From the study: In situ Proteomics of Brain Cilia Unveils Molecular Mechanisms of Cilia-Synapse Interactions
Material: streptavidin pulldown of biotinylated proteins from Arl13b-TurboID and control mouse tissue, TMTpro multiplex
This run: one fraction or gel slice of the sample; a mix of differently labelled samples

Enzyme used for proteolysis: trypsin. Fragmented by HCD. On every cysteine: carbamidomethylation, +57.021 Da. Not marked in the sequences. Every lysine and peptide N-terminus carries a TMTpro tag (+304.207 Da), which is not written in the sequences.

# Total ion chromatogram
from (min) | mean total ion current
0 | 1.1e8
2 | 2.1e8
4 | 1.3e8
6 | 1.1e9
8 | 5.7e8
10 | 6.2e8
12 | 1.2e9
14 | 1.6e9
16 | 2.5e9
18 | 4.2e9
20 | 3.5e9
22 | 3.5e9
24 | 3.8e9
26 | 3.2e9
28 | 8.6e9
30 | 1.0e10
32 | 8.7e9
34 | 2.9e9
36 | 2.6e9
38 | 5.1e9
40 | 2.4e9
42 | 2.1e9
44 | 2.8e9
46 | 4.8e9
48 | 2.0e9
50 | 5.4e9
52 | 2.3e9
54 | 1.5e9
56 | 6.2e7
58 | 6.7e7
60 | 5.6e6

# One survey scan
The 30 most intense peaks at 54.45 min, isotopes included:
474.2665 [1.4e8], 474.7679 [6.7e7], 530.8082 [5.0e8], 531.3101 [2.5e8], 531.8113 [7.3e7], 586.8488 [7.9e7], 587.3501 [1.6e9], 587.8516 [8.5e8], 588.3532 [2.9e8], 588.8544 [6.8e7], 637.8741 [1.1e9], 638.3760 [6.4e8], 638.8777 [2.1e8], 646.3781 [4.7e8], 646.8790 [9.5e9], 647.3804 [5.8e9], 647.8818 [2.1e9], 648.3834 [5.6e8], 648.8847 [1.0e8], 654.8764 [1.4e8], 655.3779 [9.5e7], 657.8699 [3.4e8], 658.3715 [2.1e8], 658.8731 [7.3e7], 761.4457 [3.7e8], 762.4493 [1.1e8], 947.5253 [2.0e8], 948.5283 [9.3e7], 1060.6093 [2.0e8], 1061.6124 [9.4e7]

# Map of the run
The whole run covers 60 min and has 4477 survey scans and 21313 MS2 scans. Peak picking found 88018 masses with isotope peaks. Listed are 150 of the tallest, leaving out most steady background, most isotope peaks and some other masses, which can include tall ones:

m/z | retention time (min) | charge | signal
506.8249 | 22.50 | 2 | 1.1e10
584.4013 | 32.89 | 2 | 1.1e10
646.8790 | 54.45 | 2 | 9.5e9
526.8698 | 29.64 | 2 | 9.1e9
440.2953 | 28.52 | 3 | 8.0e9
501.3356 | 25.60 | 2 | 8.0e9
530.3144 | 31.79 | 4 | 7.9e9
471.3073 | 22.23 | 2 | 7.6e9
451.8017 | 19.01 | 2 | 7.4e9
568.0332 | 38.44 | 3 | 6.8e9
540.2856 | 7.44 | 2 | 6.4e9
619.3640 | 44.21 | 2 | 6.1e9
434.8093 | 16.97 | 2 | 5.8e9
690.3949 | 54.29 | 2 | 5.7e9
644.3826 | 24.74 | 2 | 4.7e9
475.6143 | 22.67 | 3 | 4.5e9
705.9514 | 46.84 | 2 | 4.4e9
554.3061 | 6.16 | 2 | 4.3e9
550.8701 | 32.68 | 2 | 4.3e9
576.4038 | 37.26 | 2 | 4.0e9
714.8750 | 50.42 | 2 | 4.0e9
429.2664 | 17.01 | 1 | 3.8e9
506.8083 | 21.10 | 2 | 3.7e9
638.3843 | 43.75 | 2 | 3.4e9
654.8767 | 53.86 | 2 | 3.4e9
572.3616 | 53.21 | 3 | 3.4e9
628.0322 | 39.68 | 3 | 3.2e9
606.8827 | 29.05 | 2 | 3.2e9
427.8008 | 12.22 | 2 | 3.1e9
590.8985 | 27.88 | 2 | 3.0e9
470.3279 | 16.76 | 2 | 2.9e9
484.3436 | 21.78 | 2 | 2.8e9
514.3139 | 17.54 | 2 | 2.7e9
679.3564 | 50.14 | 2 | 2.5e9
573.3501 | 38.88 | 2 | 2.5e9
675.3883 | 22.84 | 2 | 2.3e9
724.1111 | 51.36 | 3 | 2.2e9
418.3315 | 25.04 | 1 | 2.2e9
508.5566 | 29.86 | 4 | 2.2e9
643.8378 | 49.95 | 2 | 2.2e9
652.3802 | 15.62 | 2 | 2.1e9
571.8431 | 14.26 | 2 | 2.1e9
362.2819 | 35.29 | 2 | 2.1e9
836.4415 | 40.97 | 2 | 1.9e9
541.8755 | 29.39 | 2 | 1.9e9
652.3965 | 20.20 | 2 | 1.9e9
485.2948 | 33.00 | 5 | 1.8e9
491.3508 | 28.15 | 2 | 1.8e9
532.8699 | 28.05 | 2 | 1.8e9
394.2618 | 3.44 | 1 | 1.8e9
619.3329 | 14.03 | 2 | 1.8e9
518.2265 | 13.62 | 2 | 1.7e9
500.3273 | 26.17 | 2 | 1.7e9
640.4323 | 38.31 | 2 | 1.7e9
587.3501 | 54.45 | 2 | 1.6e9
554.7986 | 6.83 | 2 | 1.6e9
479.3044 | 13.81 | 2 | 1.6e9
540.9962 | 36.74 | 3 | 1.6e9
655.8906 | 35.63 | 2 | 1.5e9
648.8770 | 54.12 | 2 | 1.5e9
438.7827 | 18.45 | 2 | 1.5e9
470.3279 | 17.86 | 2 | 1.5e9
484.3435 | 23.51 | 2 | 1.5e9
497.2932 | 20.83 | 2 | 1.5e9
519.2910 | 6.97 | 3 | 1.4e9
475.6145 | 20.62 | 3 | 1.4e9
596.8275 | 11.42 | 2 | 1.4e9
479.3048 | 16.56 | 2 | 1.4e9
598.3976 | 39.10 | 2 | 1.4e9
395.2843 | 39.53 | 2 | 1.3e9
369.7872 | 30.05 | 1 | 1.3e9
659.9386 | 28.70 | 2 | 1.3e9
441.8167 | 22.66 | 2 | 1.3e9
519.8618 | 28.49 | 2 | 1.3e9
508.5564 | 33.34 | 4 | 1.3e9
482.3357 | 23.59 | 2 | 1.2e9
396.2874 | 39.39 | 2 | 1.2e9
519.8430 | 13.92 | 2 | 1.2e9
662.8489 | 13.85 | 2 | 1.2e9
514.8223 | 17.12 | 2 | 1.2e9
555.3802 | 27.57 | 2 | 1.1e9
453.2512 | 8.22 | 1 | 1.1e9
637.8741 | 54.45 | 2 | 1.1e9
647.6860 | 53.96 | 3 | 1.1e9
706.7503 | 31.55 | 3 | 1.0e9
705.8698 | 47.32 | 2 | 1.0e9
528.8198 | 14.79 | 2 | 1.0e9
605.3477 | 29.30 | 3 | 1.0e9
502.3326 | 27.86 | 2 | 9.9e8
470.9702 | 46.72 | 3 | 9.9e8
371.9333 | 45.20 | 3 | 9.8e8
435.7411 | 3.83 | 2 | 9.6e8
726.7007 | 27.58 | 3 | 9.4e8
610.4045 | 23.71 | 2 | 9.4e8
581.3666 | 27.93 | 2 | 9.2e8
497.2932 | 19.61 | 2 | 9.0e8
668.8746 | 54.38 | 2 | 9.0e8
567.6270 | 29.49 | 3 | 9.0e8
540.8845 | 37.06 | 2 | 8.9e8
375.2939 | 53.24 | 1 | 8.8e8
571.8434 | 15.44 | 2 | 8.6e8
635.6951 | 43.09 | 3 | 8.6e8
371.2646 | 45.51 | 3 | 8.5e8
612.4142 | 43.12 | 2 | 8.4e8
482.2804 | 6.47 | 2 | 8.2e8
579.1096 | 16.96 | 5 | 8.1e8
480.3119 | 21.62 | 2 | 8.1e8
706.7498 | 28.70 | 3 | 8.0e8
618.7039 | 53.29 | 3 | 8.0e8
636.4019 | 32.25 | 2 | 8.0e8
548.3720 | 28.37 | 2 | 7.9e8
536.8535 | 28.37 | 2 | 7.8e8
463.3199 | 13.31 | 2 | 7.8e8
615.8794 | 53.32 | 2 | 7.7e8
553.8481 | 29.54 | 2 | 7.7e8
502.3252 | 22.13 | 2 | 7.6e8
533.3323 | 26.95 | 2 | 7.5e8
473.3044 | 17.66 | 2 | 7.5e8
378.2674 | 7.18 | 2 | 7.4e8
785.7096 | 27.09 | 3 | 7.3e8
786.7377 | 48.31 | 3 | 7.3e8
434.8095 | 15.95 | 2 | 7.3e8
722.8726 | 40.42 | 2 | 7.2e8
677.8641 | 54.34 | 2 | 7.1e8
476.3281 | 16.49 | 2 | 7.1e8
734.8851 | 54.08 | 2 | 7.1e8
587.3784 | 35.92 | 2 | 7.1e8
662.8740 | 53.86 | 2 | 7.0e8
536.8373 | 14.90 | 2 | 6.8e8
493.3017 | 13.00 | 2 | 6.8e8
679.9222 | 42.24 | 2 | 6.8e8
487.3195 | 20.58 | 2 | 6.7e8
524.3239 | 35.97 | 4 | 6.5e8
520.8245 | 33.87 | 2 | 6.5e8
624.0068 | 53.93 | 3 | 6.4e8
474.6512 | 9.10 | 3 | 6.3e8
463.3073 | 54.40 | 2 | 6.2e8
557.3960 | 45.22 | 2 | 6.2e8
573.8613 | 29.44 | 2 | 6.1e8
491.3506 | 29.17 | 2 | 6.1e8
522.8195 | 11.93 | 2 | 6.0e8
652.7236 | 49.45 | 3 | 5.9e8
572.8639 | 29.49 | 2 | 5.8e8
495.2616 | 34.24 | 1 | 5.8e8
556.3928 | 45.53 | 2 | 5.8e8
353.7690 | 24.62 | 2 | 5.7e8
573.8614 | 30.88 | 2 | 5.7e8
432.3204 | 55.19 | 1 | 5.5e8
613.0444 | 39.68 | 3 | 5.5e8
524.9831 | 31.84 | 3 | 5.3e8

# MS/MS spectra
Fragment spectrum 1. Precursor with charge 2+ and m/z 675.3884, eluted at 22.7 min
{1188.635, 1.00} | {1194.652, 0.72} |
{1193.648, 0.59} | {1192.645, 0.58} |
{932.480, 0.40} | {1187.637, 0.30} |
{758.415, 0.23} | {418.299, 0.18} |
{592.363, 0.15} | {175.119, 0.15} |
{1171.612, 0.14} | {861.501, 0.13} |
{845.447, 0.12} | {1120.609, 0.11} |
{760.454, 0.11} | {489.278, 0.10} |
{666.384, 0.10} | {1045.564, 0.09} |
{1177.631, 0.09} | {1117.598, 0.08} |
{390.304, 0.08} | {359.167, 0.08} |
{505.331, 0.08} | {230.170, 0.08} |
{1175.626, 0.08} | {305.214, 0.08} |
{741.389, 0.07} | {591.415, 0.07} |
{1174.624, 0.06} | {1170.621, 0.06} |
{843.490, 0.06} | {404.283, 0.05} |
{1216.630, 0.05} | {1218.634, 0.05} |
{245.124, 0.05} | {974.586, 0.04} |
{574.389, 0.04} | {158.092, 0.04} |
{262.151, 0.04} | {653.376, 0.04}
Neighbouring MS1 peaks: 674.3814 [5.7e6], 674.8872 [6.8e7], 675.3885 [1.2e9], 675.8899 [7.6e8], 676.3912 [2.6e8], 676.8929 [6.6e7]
ID: LSSPATLNSR - near certain, 99%
Source protein: Trypsin (P00761, Sus scrofa), a common contaminant
Interpreted peaks: 932.480 y9; 758.415 y7; 418.299 b1; 592.363 b3; 175.119 y1; 861.501 b6; 845.447 y8; 760.454 b5; 489.278 y4; 666.384 p-H2O++; 390.304 a1; 359.167 y3-NH3; 505.331 b2; 305.214 intact tag; 741.389 y7-NH3; 843.490 b6-H2O; 245.124 y2-NH3; 974.586 b7; 158.092 y1-NH3; 262.151 y2

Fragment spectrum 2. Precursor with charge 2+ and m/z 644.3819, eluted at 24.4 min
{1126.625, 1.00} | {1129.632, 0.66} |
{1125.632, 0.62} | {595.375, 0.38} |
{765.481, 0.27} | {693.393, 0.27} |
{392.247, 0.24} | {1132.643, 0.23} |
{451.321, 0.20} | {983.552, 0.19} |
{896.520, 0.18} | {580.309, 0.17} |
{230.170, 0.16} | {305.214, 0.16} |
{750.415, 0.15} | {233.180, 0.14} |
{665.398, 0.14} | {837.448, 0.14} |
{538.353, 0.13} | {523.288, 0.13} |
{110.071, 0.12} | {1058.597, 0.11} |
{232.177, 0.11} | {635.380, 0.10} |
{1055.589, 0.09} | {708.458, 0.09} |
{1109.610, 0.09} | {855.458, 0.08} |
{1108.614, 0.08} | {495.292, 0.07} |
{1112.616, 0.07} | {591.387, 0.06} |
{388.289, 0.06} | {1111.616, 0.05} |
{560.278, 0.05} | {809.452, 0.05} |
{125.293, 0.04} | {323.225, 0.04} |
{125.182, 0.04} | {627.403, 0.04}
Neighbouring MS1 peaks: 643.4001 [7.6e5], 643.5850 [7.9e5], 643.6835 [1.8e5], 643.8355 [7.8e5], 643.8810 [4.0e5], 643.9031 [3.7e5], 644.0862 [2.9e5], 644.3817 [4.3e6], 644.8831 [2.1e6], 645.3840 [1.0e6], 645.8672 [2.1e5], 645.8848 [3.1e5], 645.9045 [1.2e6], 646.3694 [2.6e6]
ID: SMGLGSK - near certain, 99%
Source protein: Pyruvate carboxylase, mitochondrial (Pc, Q05920)
Interpreted peaks: 595.375 y3; 765.481 y5; 693.393 b4; 392.247 b1; 451.321 y1; 896.520 y6; 580.309 b3; 305.214 intact tag; 750.415 b5; 665.398 a4; 837.448 b6; 538.353 y2; 523.288 b2; 635.380 p-H2O++; 708.458 y4; 495.292 a2; 809.452 a6

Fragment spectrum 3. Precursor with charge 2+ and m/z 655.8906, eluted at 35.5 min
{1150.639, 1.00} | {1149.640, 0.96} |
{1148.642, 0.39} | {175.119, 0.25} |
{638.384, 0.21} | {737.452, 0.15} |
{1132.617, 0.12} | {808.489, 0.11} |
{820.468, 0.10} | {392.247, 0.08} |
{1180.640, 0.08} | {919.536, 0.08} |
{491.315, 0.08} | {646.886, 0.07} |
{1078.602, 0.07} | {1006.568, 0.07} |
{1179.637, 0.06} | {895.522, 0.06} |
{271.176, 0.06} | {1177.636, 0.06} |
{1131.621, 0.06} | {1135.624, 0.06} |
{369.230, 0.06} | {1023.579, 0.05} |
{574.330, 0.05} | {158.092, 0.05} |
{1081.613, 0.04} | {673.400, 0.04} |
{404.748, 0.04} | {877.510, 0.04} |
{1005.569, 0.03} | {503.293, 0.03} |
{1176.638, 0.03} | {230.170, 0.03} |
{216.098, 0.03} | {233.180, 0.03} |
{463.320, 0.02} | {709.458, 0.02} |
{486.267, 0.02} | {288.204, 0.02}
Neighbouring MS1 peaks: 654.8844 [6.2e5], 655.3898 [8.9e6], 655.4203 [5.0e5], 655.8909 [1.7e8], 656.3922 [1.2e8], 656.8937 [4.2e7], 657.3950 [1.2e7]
ID: SVFVASQLR - near certain, 99%
Source protein: Propionyl-CoA carboxylase alpha chain, mitochondrial (Pcca, Q91ZA3)
Interpreted peaks: 175.119 y1; 638.384 b3; 737.452 b4; 808.489 b5; 820.468 y7; 392.247 b1; 919.536 y8; 491.315 b2; 646.886 p-H2O++; 895.522 b6; 271.176 y2-NH3; 1023.579 b7; 574.330 y5; 158.092 y1-NH3; 673.400 y6; 877.510 b6-H2O; 1005.569 b7-H2O; 503.293 y4; 463.320 a2; 709.458 a4; 486.267 y4-NH3; 288.204 y2

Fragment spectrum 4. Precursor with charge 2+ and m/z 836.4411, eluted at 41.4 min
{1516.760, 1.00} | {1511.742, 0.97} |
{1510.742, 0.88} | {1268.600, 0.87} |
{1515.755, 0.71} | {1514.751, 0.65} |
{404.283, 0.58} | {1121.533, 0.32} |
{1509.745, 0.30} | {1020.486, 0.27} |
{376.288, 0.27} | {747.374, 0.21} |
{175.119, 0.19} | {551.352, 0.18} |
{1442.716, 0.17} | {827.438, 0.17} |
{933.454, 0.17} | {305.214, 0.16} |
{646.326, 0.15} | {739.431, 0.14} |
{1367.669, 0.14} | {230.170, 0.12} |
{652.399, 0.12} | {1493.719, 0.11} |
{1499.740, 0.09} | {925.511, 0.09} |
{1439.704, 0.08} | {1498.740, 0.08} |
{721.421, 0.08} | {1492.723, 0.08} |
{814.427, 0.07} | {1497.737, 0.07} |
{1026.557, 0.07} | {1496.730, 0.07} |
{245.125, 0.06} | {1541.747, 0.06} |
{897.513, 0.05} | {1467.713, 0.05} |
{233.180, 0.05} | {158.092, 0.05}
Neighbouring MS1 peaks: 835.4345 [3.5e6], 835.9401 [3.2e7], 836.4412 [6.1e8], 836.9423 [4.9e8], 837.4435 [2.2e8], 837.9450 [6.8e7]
ID: VFTSWTGGGAAASR - near certain, 99%
Source protein: Protease 1 (P15636, Achromobacter lyticus), a common contaminant
Interpreted peaks: 1268.600 y13; 404.283 b1; 1121.533 y12; 1020.486 y11; 376.288 a1; 747.374 y9; 175.119 y1; 551.352 b2; 827.438 p-H2O++; 933.454 y10; 305.214 intact tag; 646.326 y8; 739.431 b4; 652.399 b3; 925.511 b5; 721.421 b4-H2O; 1026.557 b6; 245.125 y2-NH3; 897.513 a5; 158.092 y1-NH3

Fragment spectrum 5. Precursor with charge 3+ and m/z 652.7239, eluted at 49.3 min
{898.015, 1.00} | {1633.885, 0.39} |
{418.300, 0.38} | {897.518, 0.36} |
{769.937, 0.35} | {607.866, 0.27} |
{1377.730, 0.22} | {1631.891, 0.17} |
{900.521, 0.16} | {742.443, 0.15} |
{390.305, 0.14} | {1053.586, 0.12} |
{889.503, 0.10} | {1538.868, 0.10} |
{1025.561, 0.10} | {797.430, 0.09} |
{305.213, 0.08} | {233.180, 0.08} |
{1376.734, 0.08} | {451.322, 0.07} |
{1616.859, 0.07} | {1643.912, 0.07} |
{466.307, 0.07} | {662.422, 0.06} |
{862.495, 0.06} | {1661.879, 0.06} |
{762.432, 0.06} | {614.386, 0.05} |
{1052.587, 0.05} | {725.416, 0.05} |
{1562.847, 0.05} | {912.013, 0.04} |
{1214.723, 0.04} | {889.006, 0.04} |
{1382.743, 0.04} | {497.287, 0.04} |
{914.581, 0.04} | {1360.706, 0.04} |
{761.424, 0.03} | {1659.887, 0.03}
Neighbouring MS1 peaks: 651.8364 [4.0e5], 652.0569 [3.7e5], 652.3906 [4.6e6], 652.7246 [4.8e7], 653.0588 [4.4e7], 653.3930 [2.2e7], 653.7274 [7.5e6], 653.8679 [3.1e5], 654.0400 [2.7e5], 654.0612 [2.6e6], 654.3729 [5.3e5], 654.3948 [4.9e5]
ID: IPFIRPADQYK - near certain, 99%
Source protein: Unconventional myosin-VI (Myo6, Q64331)
Interpreted peaks: 418.300 b1; 769.937 y10++; 607.866 b8++; 742.443 y3; 390.305 a1; 1538.868 y10; 1025.561 y6; 305.213 intact tag; 451.322 y1; 466.307 b5++; 662.422 b3; 614.386 y2; 725.416 y3-NH3; 1214.723 b8; 914.581 b5-NH3; 761.424 y10-NH3++

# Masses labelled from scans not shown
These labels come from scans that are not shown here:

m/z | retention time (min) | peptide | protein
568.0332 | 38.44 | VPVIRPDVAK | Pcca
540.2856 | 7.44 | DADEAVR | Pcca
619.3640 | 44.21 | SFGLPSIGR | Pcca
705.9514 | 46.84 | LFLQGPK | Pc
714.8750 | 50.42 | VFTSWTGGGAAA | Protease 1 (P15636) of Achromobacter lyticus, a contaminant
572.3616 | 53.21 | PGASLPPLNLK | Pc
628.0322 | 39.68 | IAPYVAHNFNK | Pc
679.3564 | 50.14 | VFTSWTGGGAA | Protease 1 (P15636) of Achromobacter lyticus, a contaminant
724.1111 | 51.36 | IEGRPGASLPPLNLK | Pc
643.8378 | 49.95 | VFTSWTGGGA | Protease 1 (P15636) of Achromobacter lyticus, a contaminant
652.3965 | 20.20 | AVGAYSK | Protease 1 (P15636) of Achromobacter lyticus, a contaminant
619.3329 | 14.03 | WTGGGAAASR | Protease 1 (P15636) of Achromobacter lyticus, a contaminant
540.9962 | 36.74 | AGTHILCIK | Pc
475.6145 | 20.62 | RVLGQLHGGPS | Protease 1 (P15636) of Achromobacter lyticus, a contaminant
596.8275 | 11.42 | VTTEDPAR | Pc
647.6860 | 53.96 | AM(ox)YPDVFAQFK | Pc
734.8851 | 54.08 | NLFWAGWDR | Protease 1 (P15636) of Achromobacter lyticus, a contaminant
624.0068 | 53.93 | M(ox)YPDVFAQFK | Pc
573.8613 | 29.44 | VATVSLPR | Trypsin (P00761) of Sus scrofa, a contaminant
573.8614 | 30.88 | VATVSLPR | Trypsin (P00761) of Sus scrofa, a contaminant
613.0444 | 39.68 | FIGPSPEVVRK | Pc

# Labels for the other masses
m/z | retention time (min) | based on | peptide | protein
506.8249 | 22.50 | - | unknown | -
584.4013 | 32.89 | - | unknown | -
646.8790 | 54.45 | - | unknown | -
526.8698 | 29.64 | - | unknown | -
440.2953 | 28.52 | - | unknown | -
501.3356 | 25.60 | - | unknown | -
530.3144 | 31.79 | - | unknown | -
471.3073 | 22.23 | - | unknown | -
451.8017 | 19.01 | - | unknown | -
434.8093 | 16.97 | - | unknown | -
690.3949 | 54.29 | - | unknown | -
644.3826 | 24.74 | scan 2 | SMGLGSK | Pc
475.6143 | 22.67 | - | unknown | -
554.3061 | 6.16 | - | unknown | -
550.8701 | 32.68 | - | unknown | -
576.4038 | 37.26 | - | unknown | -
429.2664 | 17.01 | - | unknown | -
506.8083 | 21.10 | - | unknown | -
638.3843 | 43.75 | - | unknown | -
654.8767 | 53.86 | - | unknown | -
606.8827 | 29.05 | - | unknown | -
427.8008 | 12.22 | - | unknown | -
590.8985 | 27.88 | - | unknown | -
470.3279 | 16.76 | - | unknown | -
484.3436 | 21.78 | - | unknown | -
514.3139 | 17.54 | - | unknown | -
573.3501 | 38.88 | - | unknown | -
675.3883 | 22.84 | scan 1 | LSSPATLNSR | Trypsin (P00761) of Sus scrofa, a contaminant
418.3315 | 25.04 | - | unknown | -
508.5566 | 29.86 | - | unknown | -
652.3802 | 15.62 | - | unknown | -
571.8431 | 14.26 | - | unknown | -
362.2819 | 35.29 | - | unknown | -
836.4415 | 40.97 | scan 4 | VFTSWTGGGAAASR | Protease 1 (P15636) of Achromobacter lyticus, a contaminant
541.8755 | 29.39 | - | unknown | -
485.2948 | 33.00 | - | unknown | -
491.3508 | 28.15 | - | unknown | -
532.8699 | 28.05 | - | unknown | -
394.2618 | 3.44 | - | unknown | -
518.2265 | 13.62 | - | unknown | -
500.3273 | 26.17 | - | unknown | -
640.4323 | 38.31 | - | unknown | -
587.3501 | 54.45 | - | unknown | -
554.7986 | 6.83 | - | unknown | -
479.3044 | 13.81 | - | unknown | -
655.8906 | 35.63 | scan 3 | SVFVASQLR | Pcca
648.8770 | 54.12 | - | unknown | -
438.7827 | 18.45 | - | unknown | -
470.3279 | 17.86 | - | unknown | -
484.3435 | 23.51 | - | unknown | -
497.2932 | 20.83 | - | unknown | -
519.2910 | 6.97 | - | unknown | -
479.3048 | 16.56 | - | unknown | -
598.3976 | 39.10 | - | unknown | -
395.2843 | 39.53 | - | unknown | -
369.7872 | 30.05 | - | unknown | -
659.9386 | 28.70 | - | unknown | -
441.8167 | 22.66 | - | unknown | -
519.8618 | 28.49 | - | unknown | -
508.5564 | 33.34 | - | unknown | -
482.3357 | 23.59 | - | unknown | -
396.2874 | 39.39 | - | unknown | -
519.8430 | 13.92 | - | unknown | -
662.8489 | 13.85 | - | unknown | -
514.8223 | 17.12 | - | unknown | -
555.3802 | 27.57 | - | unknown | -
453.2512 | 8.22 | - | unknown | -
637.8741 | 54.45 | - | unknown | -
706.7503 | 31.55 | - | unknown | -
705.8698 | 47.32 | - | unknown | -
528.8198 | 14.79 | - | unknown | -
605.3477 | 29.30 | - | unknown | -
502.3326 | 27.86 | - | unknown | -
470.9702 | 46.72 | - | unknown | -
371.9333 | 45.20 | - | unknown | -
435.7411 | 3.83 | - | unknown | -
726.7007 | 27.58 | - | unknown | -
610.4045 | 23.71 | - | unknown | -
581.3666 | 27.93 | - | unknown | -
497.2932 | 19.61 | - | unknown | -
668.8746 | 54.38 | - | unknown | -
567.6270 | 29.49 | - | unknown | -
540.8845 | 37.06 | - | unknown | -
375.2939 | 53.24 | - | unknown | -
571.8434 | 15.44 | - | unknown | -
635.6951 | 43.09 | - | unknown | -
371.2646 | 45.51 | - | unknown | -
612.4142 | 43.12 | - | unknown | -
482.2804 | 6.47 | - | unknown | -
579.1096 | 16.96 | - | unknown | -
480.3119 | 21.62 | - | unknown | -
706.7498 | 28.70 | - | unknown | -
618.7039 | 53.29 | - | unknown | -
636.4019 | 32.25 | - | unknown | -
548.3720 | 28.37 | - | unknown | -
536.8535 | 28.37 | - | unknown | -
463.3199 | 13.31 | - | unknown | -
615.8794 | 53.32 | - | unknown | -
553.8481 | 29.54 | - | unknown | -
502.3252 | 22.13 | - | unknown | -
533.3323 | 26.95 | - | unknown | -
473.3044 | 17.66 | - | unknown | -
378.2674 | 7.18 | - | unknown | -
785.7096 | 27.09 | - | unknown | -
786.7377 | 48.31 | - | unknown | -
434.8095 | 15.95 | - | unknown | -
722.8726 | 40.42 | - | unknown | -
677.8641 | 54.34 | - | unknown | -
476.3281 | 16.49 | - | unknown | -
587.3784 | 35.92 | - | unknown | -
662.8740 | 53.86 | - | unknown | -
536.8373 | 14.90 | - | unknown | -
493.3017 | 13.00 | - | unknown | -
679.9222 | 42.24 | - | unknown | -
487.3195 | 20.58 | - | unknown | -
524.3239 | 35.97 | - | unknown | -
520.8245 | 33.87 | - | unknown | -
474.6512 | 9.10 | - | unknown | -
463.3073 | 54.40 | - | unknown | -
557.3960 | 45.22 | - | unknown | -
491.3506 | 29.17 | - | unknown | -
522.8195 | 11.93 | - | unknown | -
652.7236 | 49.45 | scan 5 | IPFIRPADQYK | Myo6
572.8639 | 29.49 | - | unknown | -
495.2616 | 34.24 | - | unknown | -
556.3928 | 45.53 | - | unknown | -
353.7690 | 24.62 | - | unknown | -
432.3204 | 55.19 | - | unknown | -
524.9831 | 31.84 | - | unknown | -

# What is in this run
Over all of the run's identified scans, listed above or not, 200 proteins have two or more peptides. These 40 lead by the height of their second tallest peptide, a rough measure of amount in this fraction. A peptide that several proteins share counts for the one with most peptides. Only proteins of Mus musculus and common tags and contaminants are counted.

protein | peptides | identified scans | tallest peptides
Propionyl-CoA carboxylase alpha chain, mitochondrial (Pcca, Q91ZA3) | 50 | 94 | 6.8e9 6.4e9 6.1e9
Pyruvate carboxylase, mitochondrial (Pc, Q05920) | 70 | 126 | 4.7e9 4.4e9 3.4e9
Protease 1 (P15636, Achromobacter lyticus), a common contaminant | 36 | 80 | 4.0e9 2.5e9 2.2e9
Trypsin (P00761, Sus scrofa), a common contaminant | 6 | 13 | 2.3e9 6.1e8 3.3e8
Unconventional myosin-VI (Myo6, Q64331) | 28 | 34 | 5.9e8 3.0e8 1.6e8
Keratin, type II cytoskeletal 1 (KRT1, P04264, Homo sapiens), a common contaminant | 10 | 12 | 5.6e8 3.0e8 1.2e8
Streptavidin (P22629, Streptomyces avidinii), a common contaminant | 23 | 45 | 6.6e8 2.4e8 2.3e8
Elongation factor 1-alpha 1 (Eef1a1, P10126) | 5 | 5 | 1.7e8 1.7e8 5.8e6
Albumin (ALB, P02769, Bos taurus), a common contaminant | 16 | 22 | 1.5e8 1.2e8 4.6e7
Argininosuccinate synthase (Ass1, P16460) | 5 | 5 | 1.0e8 9.9e7 3.4e7
Acetyl-CoA carboxylase 1 (Acaca, Q5SWU9) | 17 | 19 | 1.0e8 6.0e7 5.4e7
Keratin, type I cytoskeletal 9 (KRT9, P35527, Homo sapiens), a common contaminant | 7 | 7 | 3.2e8 6.0e7 4.5e6
Collagen alpha-1(III) chain (Col3a1, P08121) | 7 | 8 | 8.5e7 5.1e7 1.7e7
Methylcrotonoyl-CoA carboxylase subunit alpha, mitochondrial (Mccc1, Q99MR8) | 13 | 14 | 2.5e8 4.4e7 1.3e7
ADP/ATP translocase 1 (Slc25a4, P48962) (or a close relative) | 4 | 8 | 7.9e7 4.3e7 4.3e7
Hemoglobin subunit beta-1 (Hbb-b1, P02088) | 5 | 5 | 4.1e7 3.7e7 1.8e6
Neural cell adhesion molecule 1 (Ncam1, P13595) | 8 | 10 | 2.0e8 3.5e7 1.7e7
AHNAK nucleoprotein (Ahnak, E9Q616) | 10 | 11 | 4.5e7 2.8e7 2.0e7
Histone H2AX (H2ax, P27661) | 3 | 3 | 1.5e8 2.5e7 6.9e5
Peroxisomal bifunctional enzyme (Ehhadh, Q9DBM2) | 6 | 7 | 7.4e7 2.3e7 2.6e6
Histone H1.2 (H1-2, P15864) | 4 | 4 | 6.1e7 1.9e7 7.2e6
Keratin, type II cytoskeletal 5 (KRT5, P13647, Homo sapiens), a common contaminant | 6 | 7 | 2.7e8 1.8e7 1.0e7
Keratin, type II cytoskeletal 2 epidermal (KRT2, P35908, Homo sapiens), a common contaminant | 5 | 6 | 1.8e8 1.8e7 4.2e6
Glutathione S-transferase A1 (Gsta1, P13745) (or a close relative) | 2 | 2 | 2.4e7 1.8e7
Glyceraldehyde-3-phosphate dehydrogenase (Gapdh, P16858) | 5 | 5 | 1.4e8 1.7e7 1.5e7
Acetyl-CoA carboxylase 2 (Acacb, E9Q4Z2) | 9 | 9 | 5.8e7 1.6e7 7.3e6
Low-density lipoprotein receptor-related protein 2 (Lrp2, A2ARV4) | 7 | 7 | 2.6e7 1.6e7 6.4e6
14-3-3 protein epsilon (Ywhae, P62259) | 2 | 2 | 4.3e7 1.6e7
Myosin-9 (Myh9, Q8VDD5) | 3 | 3 | 2.0e7 1.4e7 3.5e6
Hemoglobin subunit alpha (Hba, P01942) | 4 | 6 | 3.2e7 1.3e7 8.0e6
Fructose-bisphosphate aldolase A (Aldoa, P05064) | 2 | 2 | 8.6e7 1.3e7
Albumin (Alb, P07724) | 2 | 2 | 2.6e7 1.3e7
Phosphopantothenate--cysteine ligase (Ppcs, Q8VDG5) | 2 | 3 | 1.8e7 1.1e7
Band 4.1-like protein 1 (Epb41l1, Q9Z2H5) | 5 | 5 | 1.4e7 1.0e7 2.4e6
Collagen alpha-1(I) chain (Col1a1, P11087) | 9 | 13 | 4.1e7 9.9e6 7.9e6
Dermcidin (DCD, P81605, Homo sapiens), a common contaminant | 4 | 5 | 2.3e8 9.9e6 6.1e6
Alpha-2-HS-glycoprotein (AHSG, P12763, Bos taurus), a common contaminant | 5 | 5 | 2.2e8 9.6e6 7.3e6
Calreticulin (Calr, P14211) | 3 | 3 | 2.0e7 9.4e6 1.7e6
Succinate--CoA ligase [GDP-forming] subunit beta, mitochondrial (Suclg2, Q9Z2I8) | 3 | 3 | 1.1e7 9.0e6 2.6e6
Glutathione S-transferase theta-2 (Gstt2, Q61133) | 2 | 2 | 1.1e8 8.8e6